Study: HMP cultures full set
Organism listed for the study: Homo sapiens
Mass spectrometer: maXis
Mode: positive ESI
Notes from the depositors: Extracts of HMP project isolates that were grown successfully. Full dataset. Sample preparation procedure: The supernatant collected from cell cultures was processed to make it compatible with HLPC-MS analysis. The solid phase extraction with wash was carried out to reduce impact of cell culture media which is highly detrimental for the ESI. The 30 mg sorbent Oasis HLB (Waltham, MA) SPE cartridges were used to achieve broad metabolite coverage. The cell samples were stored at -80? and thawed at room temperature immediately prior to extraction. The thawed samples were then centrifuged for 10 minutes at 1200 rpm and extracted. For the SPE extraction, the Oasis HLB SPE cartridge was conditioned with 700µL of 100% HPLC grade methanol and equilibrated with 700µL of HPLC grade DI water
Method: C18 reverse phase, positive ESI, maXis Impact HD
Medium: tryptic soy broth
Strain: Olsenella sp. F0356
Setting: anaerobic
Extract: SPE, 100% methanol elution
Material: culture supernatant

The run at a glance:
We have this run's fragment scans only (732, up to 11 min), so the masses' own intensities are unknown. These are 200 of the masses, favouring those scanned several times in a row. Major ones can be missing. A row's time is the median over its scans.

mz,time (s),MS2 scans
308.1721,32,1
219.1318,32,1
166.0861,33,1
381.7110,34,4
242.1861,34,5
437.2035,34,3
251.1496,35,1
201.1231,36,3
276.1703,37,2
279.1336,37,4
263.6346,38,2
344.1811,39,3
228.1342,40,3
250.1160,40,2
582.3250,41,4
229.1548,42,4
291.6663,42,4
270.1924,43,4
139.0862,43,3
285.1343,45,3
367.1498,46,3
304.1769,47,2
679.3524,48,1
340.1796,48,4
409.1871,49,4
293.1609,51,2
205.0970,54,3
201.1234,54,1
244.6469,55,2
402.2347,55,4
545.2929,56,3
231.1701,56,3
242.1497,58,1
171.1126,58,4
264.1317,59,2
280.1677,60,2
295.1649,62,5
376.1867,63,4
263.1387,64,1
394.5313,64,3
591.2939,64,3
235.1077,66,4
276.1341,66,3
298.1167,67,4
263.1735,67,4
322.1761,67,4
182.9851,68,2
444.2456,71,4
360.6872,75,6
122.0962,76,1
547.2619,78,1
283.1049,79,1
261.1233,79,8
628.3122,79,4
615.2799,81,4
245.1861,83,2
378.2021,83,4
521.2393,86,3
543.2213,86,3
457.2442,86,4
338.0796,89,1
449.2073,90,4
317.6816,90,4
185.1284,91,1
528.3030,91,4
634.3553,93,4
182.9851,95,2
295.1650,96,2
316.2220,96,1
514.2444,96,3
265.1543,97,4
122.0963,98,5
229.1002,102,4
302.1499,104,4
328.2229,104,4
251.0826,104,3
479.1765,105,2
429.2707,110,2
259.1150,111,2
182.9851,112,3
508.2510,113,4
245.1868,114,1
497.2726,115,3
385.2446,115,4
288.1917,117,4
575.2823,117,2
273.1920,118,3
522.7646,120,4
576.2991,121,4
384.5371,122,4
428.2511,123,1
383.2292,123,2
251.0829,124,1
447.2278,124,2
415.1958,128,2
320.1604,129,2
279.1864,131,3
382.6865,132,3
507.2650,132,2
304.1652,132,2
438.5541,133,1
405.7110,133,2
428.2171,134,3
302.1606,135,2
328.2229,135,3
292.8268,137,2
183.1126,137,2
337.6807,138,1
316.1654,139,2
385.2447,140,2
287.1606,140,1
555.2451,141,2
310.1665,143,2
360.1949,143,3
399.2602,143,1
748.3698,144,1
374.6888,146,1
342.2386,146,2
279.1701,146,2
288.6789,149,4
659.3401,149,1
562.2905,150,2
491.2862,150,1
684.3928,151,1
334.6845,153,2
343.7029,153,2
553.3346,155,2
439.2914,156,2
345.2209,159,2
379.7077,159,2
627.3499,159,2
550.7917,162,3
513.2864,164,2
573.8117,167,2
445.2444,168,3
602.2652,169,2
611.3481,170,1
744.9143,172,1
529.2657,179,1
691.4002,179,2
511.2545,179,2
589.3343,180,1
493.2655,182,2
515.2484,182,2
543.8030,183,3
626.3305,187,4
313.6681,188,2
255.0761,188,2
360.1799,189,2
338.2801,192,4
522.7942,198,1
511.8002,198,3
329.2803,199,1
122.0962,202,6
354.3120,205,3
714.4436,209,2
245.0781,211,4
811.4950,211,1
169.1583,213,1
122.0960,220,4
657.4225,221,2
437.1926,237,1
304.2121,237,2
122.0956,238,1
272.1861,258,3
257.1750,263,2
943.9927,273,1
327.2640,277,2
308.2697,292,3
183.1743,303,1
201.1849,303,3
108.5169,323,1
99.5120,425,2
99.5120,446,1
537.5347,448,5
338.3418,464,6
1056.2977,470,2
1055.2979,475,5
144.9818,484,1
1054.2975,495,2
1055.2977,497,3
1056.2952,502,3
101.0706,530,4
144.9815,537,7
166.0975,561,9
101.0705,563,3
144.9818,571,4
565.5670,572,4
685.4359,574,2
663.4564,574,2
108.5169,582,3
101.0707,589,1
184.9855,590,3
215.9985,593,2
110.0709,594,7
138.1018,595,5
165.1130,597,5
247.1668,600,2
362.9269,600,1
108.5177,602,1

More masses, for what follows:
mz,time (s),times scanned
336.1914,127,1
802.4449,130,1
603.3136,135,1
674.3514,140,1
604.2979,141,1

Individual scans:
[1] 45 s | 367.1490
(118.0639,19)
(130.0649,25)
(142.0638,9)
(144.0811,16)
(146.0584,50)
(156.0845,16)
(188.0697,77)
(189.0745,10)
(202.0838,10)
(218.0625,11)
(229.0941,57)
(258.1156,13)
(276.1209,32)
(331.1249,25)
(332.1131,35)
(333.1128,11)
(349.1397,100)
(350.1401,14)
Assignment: Likely 1-beta-D-Glucopyranosyl-L-tryptophan, NC(Cc1cn(C2OC(CO)C(O)C(O)C2O)c2ccccc12)C(=O)O or a close isomer (C17H22N2O7, [M+H]+). Estimated probability 0.83.
Peaks: 118.0639 C8H8N+ | 130.0649 C9H8N+ | 142.0638 C10H8N+ | 144.0811 C10H10N+ | 146.0584 C9H8NO+ | 188.0697 C11H10NO2+ | 229.0941 C10H15NO5+• | 276.1209 C15H18NO4+ loss of C2H5NO3 | 332.1131 C17H18NO6+ loss of H2O + NH3 | 349.1397 C17H21N2O6+ loss of H2O

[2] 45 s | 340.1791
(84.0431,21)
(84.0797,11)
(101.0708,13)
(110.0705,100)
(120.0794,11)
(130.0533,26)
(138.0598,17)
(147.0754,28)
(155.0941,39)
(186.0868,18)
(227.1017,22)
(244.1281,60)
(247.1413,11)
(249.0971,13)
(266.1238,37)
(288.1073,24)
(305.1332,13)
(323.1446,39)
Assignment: Tentatively Alogliptin, Cn1c(=O)cc(N2CCCC(N)C2)n(Cc2ccccc2C#N)c1=O or a related isomer (C18H21N5O2, [M+H]+). This scan alone may not settle the call. Estimated probability 0.57.
Structure candidates for C18H21N5O2 [M+H]+, most likely first: Alogliptin, Cn1c(=O)cc(N2CCCC(N)C2)n(Cc2ccccc2C#N)c1=O (0.33) | none of these (0.67)
Peaks: 84.0797 C5H10N+ | 101.0708 C4H9N2O+ | 110.0705 C5H8N3+ | 120.0794 C8H10N+ | 130.0533 C8H6N2+• | 247.1413 C12H17N5O+•

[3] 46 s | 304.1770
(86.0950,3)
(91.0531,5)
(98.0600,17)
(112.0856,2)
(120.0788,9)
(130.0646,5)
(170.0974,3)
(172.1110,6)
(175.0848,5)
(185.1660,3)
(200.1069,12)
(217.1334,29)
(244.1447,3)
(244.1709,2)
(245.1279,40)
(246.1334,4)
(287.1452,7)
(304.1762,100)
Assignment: Likely N=C(N)NCCCC1NC(=O)C(Cc2ccccc2)NC1=O or a close isomer (C15H21N5O2, [M+H]+). Estimated probability 0.72. Likely class: Carboxylic acids and derivatives.
Peaks: 86.0950 C5H12N+ | 91.0531 C7H7+ | 98.0600 C5H8NO+ | 112.0856 C5H10N3+ | 130.0646 C9H8N+ | 172.1110 C12H14N+ | 200.1069 C13H14NO+ | 217.1334 C13H17N2O+ loss of C2H5N3O | 244.1447 C14H18N3O+ loss of CH4N2O | 245.1279 C14H17N2O2+ loss of CH5N3 | 304.1762 precursor

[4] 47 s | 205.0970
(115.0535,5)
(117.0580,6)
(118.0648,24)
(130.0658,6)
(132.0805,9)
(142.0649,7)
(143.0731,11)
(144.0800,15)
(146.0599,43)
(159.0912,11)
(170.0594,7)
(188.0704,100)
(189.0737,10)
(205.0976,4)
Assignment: Level 2: Tryptophan | C11H12N2O2 | [M+H]+ | NC(Cc1c[nH]c2ccccc12)C(=O)O. Compound class: Organoheterocyclic compounds > Indoles and derivatives.
Peaks: 115.0535 C9H7+ loss of C2H6N2O2 | 118.0648 C8H8N+ loss of C3H5NO2 | 130.0658 C9H8N+ indolylmethyl (quinolinium) | 132.0805 C9H10N+ loss of C2H3NO2 | 142.0649 C10H8N+ loss of CH5NO2 | 143.0731 C10H9N+• | 144.0800 C10H10N+ loss of CH3NO2 | 146.0599 C9H8NO+ loss of C2H5NO | 159.0912 C10H11N2+ tryptophan immonium | 170.0594 C11H8NO+ loss of H2O + NH3 | 188.0704 C11H10NO2+ loss of NH3 | 205.0976 precursor

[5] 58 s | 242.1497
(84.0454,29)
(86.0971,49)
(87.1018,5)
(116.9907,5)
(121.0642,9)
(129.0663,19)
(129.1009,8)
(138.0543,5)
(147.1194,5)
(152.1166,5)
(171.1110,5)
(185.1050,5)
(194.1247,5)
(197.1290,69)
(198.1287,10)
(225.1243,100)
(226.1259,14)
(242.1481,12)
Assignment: Tentatively CC(C)CC1NC(=O)C(CCC(N)=O)NC1=O or a related isomer (C11H19N3O3, [M+H]+). Estimated probability 0.60. Likely class: Carboxylic acids and derivatives.
Peaks: 84.0454 C4H6NO+ | 86.0971 C5H12N+ | 121.0642 C8H9O+ | 129.0663 C5H9N2O2+ | 129.1009 C6H13N2O+ | 138.0543 C7H8NO2+ | 152.1166 C8H14N3+ loss of C3H6O3 | 171.1110 C8H15N2O2+ loss of C3H5NO | 197.1290 C10H17N2O2+ loss of CH3NO | 225.1243 C11H17N2O3+ loss of NH3 | 242.1481 precursor

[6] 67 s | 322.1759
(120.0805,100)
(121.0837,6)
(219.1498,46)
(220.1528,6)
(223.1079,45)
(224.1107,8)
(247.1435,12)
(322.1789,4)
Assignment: Likely Val-Phe-Gly, CC(C)C(N)C(=O)NC(Cc1ccccc1)C(=O)NCC(=O)O or a close isomer (C16H23N3O4, [M+H]+). Estimated probability 0.79. Likely class: Polypeptides.
Peaks: 120.0805 C8H10N+ | 219.1498 C13H19N2O+ | 223.1079 C11H15N2O3+ loss of C5H9NO | 247.1435 C14H19N2O2+ loss of C2H5NO2 | 322.1789 precursor

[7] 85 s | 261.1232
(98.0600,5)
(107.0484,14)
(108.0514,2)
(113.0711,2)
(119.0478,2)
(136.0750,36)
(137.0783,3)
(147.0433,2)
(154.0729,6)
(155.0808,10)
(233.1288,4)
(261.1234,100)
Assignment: Formula C14H16N2O3, ion [M+H]+. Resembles cyclo(tyrosyl-prolyl) (c1(O)ccc(CC2N=C(O)C3CCCN3C2=O)cc1) but not peak for peak; possibly an isomer. (Carboxylic acids and derivatives).
Peaks: 98.0600 C5H8NO+ | 107.0484 C7H7O+ | 113.0711 C5H9N2O+ | 119.0478 C8H7O+ | 136.0750 C8H10NO+ | 147.0433 C9H7O2+ | 154.0729 C7H10N2O2+• | 155.0808 C7H11N2O2+ | 233.1288 C13H17N2O2+ loss of CO | 261.1234 precursor

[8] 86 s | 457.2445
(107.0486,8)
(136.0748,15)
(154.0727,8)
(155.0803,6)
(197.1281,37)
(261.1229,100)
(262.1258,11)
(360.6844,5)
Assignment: Tentatively Mabetailiamide, CC(C)C1NC(=O)C2CCCN2C(=O)C(Cc2ccc(O)cc2)NC(=O)C2CCCN2C1=O or a related isomer (C24H32N4O5, [M+H]+). Estimated probability 0.59. Likely class: Carboxylic acids and derivatives.
Peaks: 107.0486 C7H7O+ | 136.0748 C8H10NO+ | 155.0803 C7H11N2O2+ | 197.1281 C10H17N2O2+ | 261.1229 C14H17N2O3+

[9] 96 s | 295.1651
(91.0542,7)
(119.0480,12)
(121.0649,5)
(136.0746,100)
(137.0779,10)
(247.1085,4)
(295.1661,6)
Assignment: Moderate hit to H-Tyr-Leu-OH, CC(C)CC(NC(=O)C(N)Cc1ccc(O)cc1)C(=O)O; C15H22N2O4 as [M+H]+. The formula is firmer than the structure. Alternative with the same formula: H-Tyr-Ile-OH (CCC(C)C(NC(=O)C(N)Cc1ccc(O)cc1)C(=O)O). Class: Carboxylic acids and derivatives.
Peaks: 91.0542 C7H7+ | 119.0480 C8H7O+ | 121.0649 C8H9O+ | 136.0746 C8H10NO+ | 295.1661 precursor

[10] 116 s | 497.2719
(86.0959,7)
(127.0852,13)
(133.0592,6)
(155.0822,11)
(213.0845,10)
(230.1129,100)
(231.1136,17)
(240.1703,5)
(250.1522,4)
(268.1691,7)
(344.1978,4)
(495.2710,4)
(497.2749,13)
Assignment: Tentatively CCC(C)C(NC(=O)C1CCCN1C(=O)CN)C(=O)N1CCCC1C(=O)NC(CC(N)=O)C(=O)O or a related isomer (C22H36N6O7, [M+H]+). Estimated probability 0.52. Likely class: Polypeptides.
Peaks: 86.0959 C5H12N+ | 155.0822 C7H11N2O2+ | 230.1129 C9H16N3O4+ | 240.1703 C12H22N3O2+ | 268.1691 C18H22NO+ | 344.1978 C19H26N3O3+

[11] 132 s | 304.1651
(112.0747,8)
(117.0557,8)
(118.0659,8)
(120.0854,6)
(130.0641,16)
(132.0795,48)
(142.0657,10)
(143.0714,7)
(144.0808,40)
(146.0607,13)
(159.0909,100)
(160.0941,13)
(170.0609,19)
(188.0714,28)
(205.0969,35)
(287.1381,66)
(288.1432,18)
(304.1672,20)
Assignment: Tentatively tryptophylvaline, CC(C)C(NC(=O)C(N)Cc1c[nH]c2ccccc12)C(=O)O or a related isomer (C16H21N3O3, [M+H]+). Estimated probability 0.57. Likely class: Carboxylic acids and derivatives.
Peaks: 112.0747 C6H10NO+ | 118.0659 C8H8N+ | 130.0641 C9H8N+ | 132.0795 C9H10N+ | 142.0657 C10H8N+ | 144.0808 C10H10N+ | 146.0607 C9H8NO+ | 159.0909 C10H11N2+ | 170.0609 C11H8NO+ | 188.0714 C11H10NO2+ | 205.0969 C11H13N2O2+ loss of C5H9NO | 287.1381 C16H19N2O3+ loss of NH3 | 304.1672 precursor

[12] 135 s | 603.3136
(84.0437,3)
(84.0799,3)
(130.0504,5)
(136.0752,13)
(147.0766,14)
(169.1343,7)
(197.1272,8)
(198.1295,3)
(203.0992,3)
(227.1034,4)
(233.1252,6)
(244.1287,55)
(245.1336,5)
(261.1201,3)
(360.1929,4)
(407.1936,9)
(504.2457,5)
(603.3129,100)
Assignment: Likely CC(C)C(N)C(=O)N1CCCC1C(=O)NC(Cc1ccc(O)cc1)C(=O)N1CCCC1C(=O)NC(CCC(N)=O)C(=O)O or a close isomer (C29H42N6O8, [M+H]+). Estimated probability 0.75. Likely class: Polypeptides.
Peaks: 84.0437 C4H6NO+ | 84.0799 C5H10N+ | 130.0504 C5H8NO3+ | 136.0752 C8H10NO+ | 147.0766 C5H11N2O3+ | 169.1343 C9H17N2O+ | 197.1272 C10H17N2O2+ | 244.1287 C10H18N3O4+ | 504.2457 C24H34N5O7+ loss of C5H9NO | 603.3129 precursor

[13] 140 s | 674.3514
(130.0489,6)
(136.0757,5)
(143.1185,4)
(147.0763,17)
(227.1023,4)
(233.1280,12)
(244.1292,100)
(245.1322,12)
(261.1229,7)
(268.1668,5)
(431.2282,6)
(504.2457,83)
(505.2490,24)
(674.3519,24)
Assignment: Tentatively CC(N)C(=O)NC(C(=O)N1CCCC1C(=O)NC(Cc1ccc(O)cc1)C(=O)N1CCCC1C(=O)NC(CCC(N)=O)C(=O)O)C(C)C or a related isomer (C32H47N7O9, [M+H]+). Estimated probability 0.51.
Peaks: 130.0489 C5H8NO3+ | 136.0757 C8H10NO+ | 143.1185 C7H15N2O+ | 147.0763 C5H11N2O3+ | 233.1280 C13H17N2O2+ | 261.1229 C14H17N2O3+ | 674.3519 precursor

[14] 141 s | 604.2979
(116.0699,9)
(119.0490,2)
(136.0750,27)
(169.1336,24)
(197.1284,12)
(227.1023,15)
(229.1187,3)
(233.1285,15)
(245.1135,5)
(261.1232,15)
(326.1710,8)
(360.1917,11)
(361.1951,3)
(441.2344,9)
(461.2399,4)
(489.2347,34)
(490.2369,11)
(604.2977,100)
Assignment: Likely beta-casochemotide-1, CC(C)C(NC(=O)C1CCCN1C(=O)C(N)Cc1ccc(O)cc1)C(=O)NC(CCC(=O)O)C(=O)N1CCCC1C(=O)O or a close isomer (C29H41N5O9, [M+H]+). Estimated probability 0.78. Likely class: Polypeptides.
Peaks: 116.0699 C5H10NO2+ | 119.0490 C8H7O+ | 136.0750 C8H10NO+ | 169.1336 C9H17N2O+ | 197.1284 C10H17N2O2+ | 227.1023 C10H15N2O4+ | 229.1187 C10H17N2O4+ | 233.1285 C13H17N2O2+ | 245.1135 C10H17N2O5+ | 261.1232 C14H17N2O3+ | 326.1710 C15H24N3O5+ | 360.1917 C19H26N3O4+ | 489.2347 C24H33N4O7+ | 604.2977 precursor

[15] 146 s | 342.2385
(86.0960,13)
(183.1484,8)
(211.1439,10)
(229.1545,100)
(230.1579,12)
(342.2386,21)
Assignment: Neutral formula C17H31N3O4 ([M+H]+); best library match diprotin A, SMILES CCC(C)C(N)C(=O)N1CCCC1C(=O)NC(C(=O)O)C(C)CC. Isomers are not excluded. Compound class: Organic acids and derivatives / Carboxylic acids and derivatives.
Peaks: 86.0960 C5H12N+ | 183.1484 C10H19N2O+ | 211.1439 C11H19N2O2+ | 229.1545 C11H21N2O3+ | 342.2386 precursor

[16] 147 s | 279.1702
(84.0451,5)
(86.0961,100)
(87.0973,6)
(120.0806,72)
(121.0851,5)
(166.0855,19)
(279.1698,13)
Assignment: [M+H]+ of C15H22N2O3. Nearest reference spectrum H-Leu-Phe-OH, CC(C)CC(N)C(=O)NC(Cc1ccccc1)C(=O)O; the fit is partial, so an isomer is as likely. Belongs to Organic acids and derivatives > Carboxylic acids and derivatives.
Peaks: 84.0451 C4H6NO+ | 86.0961 C5H12N+ | 120.0806 C8H10N+ | 166.0855 C9H12NO2+ | 279.1698 precursor

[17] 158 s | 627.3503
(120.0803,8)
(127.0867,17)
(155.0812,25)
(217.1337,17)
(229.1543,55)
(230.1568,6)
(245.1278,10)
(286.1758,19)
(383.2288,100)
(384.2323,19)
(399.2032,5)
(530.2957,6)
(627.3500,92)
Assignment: Likely Isoleucine, L-prolyl-phenylalanyl-prolylglycyl-prolyl-, CCC(C)C(NC(=O)C1CCCN1C(=O)CNC(=O)C1CCCN1C(=O)C(Cc1ccccc1)NC(=O)C1CCCN1)C(=O)O or a close isomer (C32H46N6O7, [M+H]+). Estimated probability 0.71. Likely class: Polypeptides.
Peaks: 120.0803 C8H10N+ | 127.0867 C6H11N2O+ | 155.0812 C7H11N2O2+ | 217.1337 C13H17N2O+ | 229.1543 C11H21N2O3+ | 245.1278 C14H17N2O2+ | 286.1758 C13H24N3O4+ | 399.2032 C21H27N4O4+ | 530.2957 C27H40N5O6+ loss of C5H7NO | 627.3500 precursor

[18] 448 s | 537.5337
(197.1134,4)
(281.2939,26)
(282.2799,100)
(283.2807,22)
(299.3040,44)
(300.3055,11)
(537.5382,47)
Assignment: Tentatively N-[2-(hexadecanoylamino)ethyl]hexadecanamide, CCCCCCCCCCCCCCCC(=O)NCCNC(=O)CCCCCCCCCCCCCCC or a related isomer (C34H68N2O2, [M+H]+). Estimated probability 0.65. Likely class: Fatty Acyls.
Peaks: 281.2939 C18H37N2+ | 282.2799 C18H36NO+ | 299.3040 C18H39N2O+ | 537.5382 precursor

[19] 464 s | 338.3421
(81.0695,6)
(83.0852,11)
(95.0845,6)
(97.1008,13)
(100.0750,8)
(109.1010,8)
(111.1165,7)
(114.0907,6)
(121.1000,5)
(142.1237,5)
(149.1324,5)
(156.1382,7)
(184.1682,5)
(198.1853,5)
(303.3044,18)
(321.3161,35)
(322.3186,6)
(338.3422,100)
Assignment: Lipid FA 22:1 amide (C22H43NO, [M+H]+), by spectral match. Belongs to fatty acid amide.
Peaks: 81.0695 C6H9+ | 83.0852 C6H11+ | 95.0845 C7H11+ | 97.1008 C7H13+ | 100.0750 C5H10NO+ | 109.1010 C8H13+ | 111.1165 C8H15+ | 114.0907 C6H12NO+ | 121.1000 C9H13+ | 149.1324 C11H17+ | 156.1382 C9H18NO+ | 184.1682 C11H22NO+ | 198.1853 C12H24NO+ | 303.3044 C22H39+ loss of H2O + NH3 | 321.3161 C22H41O+ loss of NH3 | 338.3422 precursor

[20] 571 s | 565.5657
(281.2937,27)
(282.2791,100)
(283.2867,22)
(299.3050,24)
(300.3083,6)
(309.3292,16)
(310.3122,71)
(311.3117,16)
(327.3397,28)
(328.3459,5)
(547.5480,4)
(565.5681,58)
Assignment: Likely N-[2-(hexadecanoylamino)ethyl]octadecanamide, CCCCCCCCCCCCCCCCCC(=O)NCCNC(=O)CCCCCCCCCCCCCCC or a close isomer (C36H72N2O2, [M+H]+). Estimated probability 0.74. Likely class: Fatty Acyls. This scan alone may not settle the call.
Peaks: 281.2937 C18H37N2+ | 282.2791 C18H36NO+ | 299.3050 C18H39N2O+ | 565.5681 precursor

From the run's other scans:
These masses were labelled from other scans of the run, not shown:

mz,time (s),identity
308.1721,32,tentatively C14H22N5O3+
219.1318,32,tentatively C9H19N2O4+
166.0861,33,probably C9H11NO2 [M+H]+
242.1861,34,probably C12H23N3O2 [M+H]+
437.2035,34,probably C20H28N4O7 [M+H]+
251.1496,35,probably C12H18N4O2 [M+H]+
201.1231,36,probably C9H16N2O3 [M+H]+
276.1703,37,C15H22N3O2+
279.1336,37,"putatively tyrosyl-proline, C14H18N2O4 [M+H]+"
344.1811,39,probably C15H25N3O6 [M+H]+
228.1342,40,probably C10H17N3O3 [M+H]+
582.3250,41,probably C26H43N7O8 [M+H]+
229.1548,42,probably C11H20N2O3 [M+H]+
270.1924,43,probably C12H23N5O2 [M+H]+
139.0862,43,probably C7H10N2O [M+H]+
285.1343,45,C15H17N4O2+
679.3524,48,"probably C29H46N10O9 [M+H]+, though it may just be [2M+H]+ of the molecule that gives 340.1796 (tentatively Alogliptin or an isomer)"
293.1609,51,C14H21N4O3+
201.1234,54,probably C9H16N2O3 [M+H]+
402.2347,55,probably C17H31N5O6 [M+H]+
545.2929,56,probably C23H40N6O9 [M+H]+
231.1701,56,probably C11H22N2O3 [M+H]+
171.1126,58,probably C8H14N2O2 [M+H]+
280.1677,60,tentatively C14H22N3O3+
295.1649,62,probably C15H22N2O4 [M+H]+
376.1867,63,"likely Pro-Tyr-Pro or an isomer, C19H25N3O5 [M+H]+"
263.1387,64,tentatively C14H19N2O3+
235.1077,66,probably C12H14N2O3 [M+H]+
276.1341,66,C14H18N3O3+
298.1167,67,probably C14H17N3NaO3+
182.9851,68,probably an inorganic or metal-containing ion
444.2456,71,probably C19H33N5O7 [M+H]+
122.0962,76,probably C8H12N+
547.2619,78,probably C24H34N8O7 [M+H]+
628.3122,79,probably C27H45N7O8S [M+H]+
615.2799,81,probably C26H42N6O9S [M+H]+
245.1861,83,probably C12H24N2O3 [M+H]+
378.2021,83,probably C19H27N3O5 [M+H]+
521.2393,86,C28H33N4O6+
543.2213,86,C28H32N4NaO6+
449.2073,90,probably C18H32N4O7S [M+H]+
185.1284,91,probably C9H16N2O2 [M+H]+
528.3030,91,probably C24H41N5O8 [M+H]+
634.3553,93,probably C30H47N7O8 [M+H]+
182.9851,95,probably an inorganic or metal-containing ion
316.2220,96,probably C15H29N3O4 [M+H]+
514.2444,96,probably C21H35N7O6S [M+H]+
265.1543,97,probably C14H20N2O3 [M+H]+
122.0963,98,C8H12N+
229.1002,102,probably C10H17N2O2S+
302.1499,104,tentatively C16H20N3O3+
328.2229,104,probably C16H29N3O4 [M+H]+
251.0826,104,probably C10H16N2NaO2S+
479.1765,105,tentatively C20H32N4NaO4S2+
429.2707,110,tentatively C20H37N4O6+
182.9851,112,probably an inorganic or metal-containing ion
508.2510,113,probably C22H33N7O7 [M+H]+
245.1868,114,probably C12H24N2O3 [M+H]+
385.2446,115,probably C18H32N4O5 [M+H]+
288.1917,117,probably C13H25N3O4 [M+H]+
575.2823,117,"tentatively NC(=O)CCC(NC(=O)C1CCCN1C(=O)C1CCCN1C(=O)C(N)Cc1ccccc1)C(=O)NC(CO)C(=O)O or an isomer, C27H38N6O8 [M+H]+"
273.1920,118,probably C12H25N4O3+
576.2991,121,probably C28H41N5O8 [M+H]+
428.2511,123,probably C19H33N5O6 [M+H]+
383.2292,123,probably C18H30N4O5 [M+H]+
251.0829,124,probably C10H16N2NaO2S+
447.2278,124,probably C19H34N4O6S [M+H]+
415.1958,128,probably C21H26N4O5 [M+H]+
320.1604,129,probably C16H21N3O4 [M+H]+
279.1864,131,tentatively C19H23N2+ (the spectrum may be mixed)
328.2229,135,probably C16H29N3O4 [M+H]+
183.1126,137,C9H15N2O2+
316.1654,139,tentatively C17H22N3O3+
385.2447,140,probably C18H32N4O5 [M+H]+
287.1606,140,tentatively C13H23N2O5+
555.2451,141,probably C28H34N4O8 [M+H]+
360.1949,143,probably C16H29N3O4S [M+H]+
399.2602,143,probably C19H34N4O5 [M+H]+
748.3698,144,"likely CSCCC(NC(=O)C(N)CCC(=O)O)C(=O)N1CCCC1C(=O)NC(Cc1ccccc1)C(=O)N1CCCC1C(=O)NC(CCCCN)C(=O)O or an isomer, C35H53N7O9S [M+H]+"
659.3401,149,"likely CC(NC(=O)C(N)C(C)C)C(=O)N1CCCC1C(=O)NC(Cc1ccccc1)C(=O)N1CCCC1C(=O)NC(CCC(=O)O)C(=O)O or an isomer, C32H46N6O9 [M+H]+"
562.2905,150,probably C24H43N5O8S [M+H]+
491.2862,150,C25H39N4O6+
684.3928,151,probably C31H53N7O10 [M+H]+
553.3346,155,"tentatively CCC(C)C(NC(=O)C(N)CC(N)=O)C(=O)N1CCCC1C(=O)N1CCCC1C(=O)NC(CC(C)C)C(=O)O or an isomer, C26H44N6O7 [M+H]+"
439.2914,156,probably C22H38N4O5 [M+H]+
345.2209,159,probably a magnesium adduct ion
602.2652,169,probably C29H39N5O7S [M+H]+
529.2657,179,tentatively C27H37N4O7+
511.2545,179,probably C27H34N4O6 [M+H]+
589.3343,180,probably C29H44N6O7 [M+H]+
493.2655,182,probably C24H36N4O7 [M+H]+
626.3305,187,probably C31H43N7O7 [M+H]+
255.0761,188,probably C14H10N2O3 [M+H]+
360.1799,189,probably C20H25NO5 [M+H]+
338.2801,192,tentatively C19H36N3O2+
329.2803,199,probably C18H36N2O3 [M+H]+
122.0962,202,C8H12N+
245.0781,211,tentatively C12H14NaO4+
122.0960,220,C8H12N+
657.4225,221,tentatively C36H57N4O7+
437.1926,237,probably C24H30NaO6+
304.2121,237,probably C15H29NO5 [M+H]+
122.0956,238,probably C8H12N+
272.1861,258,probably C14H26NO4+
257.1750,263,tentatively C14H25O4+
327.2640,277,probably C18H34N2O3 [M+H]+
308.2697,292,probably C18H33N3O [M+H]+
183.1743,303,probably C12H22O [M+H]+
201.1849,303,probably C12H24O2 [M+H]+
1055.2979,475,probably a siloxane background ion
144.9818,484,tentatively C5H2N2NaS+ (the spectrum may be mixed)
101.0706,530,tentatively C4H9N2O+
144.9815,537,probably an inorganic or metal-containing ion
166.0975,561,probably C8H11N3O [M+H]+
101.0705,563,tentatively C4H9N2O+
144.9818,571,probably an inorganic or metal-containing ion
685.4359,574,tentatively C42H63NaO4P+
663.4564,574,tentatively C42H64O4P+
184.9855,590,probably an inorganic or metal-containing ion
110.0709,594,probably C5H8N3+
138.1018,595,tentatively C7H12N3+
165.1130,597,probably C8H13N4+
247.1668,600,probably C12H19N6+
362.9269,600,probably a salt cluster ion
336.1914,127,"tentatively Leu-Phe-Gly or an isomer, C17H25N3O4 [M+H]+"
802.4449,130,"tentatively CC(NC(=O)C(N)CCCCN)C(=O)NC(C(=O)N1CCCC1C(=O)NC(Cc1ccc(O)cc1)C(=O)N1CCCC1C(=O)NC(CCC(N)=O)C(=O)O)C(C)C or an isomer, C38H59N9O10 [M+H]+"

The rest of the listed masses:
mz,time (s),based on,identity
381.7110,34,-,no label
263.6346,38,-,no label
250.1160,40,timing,probably [M+Na]+ of the molecule that gives 228.1342 (C10H17N3O3)
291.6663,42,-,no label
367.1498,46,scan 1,"likely 1-beta-D-Glucopyranosyl-L-tryptophan or an isomer, C17H22N2O7 [M+H]+"
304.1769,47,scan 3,"likely N=C(N)NCCCC1NC(=O)C(Cc2ccccc2)NC1=O or an isomer, C15H21N5O2 [M+H]+"
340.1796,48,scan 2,"tentatively Alogliptin or an isomer, C18H21N5O2 [M+H]+"
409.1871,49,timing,probably [2M+H]+ of the molecule that gives 205.0970 (putatively Tryptophan)
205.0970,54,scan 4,"putatively Tryptophan, C11H12N2O2 [M+H]+"
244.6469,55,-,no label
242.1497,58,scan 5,"tentatively CC(C)CC1NC(=O)C(CCC(N)=O)NC1=O or an isomer, C11H19N3O3 [M+H]+"
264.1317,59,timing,probably [M+Na]+ of the molecule that gives 242.1497 (tentatively CC(C)CC1NC(=O)C(CCC(N)=O)NC1=O or an isomer)
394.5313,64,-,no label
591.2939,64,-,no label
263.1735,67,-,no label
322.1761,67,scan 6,"likely Val-Phe-Gly or an isomer, C16H23N3O4 [M+H]+"
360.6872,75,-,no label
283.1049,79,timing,probably [M+Na]+ of the molecule that gives 261.1233 (tentatively cyclo(tyrosyl-prolyl) or an isomer)
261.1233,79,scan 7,"tentatively cyclo(tyrosyl-prolyl) or an isomer, C14H16N2O3 [M+H]+"
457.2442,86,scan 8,"tentatively Mabetailiamide or an isomer, C24H32N4O5 [M+H]+"
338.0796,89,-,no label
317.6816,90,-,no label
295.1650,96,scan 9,"tentatively H-Tyr-Leu-OH or an isomer, C15H22N2O4 [M+H]+"
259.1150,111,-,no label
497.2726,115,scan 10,"tentatively CCC(C)C(NC(=O)C1CCCN1C(=O)CN)C(=O)N1CCCC1C(=O)NC(CC(N)=O)C(=O)O or an isomer, C22H36N6O7 [M+H]+"
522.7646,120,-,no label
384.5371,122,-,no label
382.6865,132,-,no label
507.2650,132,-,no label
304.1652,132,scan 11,"tentatively tryptophylvaline or an isomer, C16H21N3O3 [M+H]+"
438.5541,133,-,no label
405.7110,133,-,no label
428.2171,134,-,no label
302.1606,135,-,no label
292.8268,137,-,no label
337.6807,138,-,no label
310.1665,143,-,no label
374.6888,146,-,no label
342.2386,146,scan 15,"putatively diprotin A or an isomer, C17H31N3O4 [M+H]+"
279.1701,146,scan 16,"tentatively H-Leu-Phe-OH or an isomer, C15H22N2O3 [M+H]+"
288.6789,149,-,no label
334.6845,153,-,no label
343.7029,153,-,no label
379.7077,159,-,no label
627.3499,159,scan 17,"likely Isoleucine, L-prolyl-phenylalanyl-prolylglycyl-prolyl- or an isomer, C32H46N6O7 [M+H]+"
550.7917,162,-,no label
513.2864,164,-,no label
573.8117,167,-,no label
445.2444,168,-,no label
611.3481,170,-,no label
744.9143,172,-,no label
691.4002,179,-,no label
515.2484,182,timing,probably [M+Na]+ of the molecule that gives 493.2655 (C24H36N4O7)
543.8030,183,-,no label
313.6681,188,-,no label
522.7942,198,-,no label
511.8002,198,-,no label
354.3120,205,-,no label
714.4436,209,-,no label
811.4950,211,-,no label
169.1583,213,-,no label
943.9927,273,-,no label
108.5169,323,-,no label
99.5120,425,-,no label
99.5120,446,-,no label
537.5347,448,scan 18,"tentatively N-[2-(hexadecanoylamino)ethyl]hexadecanamide or an isomer, C34H68N2O2 [M+H]+, usually a lab contaminant"
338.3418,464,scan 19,"putatively FA 22:1 amide, C22H43NO [M+H]+, usually a lab contaminant"
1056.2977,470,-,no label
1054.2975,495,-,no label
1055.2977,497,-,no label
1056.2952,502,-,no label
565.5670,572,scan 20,"likely N-[2-(hexadecanoylamino)ethyl]octadecanamide or an isomer, C36H72N2O2 [M+H]+, usually a lab contaminant"
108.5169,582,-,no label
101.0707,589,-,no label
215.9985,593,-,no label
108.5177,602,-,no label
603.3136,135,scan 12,"likely CC(C)C(N)C(=O)N1CCCC1C(=O)NC(Cc1ccc(O)cc1)C(=O)N1CCCC1C(=O)NC(CCC(N)=O)C(=O)O or an isomer, C29H42N6O8 [M+H]+"
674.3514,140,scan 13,"tentatively CC(N)C(=O)NC(C(=O)N1CCCC1C(=O)NC(Cc1ccc(O)cc1)C(=O)N1CCCC1C(=O)NC(CCC(N)=O)C(=O)O)C(C)C or an isomer, C32H47N7O9 [M+H]+"
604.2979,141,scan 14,"likely beta-casochemotide-1 or an isomer, C29H41N5O9 [M+H]+"

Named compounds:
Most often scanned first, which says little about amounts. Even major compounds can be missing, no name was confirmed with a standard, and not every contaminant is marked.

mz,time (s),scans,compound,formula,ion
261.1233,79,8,tentatively cyclo(tyrosyl-prolyl) or an isomer,C14H16N2O3,[M+H]+
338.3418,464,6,"putatively FA 22:1 amide, usually a lab contaminant",C22H43NO,[M+H]+
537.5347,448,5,"tentatively N-[2-(hexadecanoylamino)ethyl]hexadecanamide or an isomer, usually a lab contaminant",C34H68N2O2,[M+H]+
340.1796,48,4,tentatively Alogliptin or an isomer,C18H21N5O2,[M+H]+
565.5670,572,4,"likely N-[2-(hexadecanoylamino)ethyl]octadecanamide or an isomer, usually a lab contaminant",C36H72N2O2,[M+H]+
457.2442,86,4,tentatively Mabetailiamide or an isomer,C24H32N4O5,[M+H]+
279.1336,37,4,putatively tyrosyl-proline,C14H18N2O4,[M+H]+
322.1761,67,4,likely Val-Phe-Gly or an isomer,C16H23N3O4,[M+H]+
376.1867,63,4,likely Pro-Tyr-Pro or an isomer,C19H25N3O5,[M+H]+
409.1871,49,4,putatively Tryptophan,C11H12N2O2,probably [2M+H]+
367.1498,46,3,likely 1-beta-D-Glucopyranosyl-L-tryptophan or an isomer,C17H22N2O7,[M+H]+
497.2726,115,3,tentatively CCC(C)C(NC(=O)C1CCCN1C(=O)CN)C(=O)N1CCCC1C(=O)NC(CC(N)=O)C(=O)O or an isomer,C22H36N6O7,[M+H]+
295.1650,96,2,tentatively H-Tyr-Leu-OH or an isomer,C15H22N2O4,[M+H]+
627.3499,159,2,"likely Isoleucine, L-prolyl-phenylalanyl-prolylglycyl-prolyl- or an isomer",C32H46N6O7,[M+H]+
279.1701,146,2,tentatively H-Leu-Phe-OH or an isomer,C15H22N2O3,[M+H]+
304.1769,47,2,likely N=C(N)NCCCC1NC(=O)C(Cc2ccccc2)NC1=O or an isomer,C15H21N5O2,[M+H]+
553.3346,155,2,tentatively CCC(C)C(NC(=O)C(N)CC(N)=O)C(=O)N1CCCC1C(=O)N1CCCC1C(=O)NC(CC(C)C)C(=O)O or an isomer,C26H44N6O7,[M+H]+
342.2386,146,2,putatively diprotin A or an isomer,C17H31N3O4,[M+H]+
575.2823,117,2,tentatively NC(=O)CCC(NC(=O)C1CCCN1C(=O)C1CCCN1C(=O)C(N)Cc1ccccc1)C(=O)NC(CO)C(=O)O or an isomer,C27H38N6O8,[M+H]+
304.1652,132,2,tentatively tryptophylvaline or an isomer,C16H21N3O3,[M+H]+
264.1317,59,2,tentatively CC(C)CC1NC(=O)C(CCC(N)=O)NC1=O or an isomer,C11H19N3O3,probably [M+Na]+
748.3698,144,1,likely CSCCC(NC(=O)C(N)CCC(=O)O)C(=O)N1CCCC1C(=O)NC(Cc1ccccc1)C(=O)N1CCCC1C(=O)NC(CCCCN)C(=O)O or an isomer,C35H53N7O9S,[M+H]+
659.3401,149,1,likely CC(NC(=O)C(N)C(C)C)C(=O)N1CCCC1C(=O)NC(Cc1ccccc1)C(=O)N1CCCC1C(=O)NC(CCC(=O)O)C(=O)O or an isomer,C32H46N6O9,[M+H]+
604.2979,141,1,likely beta-casochemotide-1 or an isomer,C29H41N5O9,[M+H]+
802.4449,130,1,tentatively CC(NC(=O)C(N)CCCCN)C(=O)NC(C(=O)N1CCCC1C(=O)NC(Cc1ccc(O)cc1)C(=O)N1CCCC1C(=O)NC(CCC(N)=O)C(=O)O)C(C)C or an isomer,C38H59N9O10,[M+H]+
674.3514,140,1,tentatively CC(N)C(=O)NC(C(=O)N1CCCC1C(=O)NC(Cc1ccc(O)cc1)C(=O)N1CCCC1C(=O)NC(CCC(N)=O)C(=O)O)C(C)C or an isomer,C32H47N7O9,[M+H]+
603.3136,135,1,likely CC(C)C(N)C(=O)N1CCCC1C(=O)NC(Cc1ccc(O)cc1)C(=O)N1CCCC1C(=O)NC(CCC(N)=O)C(=O)O or an isomer,C29H42N6O8,[M+H]+
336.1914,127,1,tentatively Leu-Phe-Gly or an isomer,C17H25N3O4,[M+H]+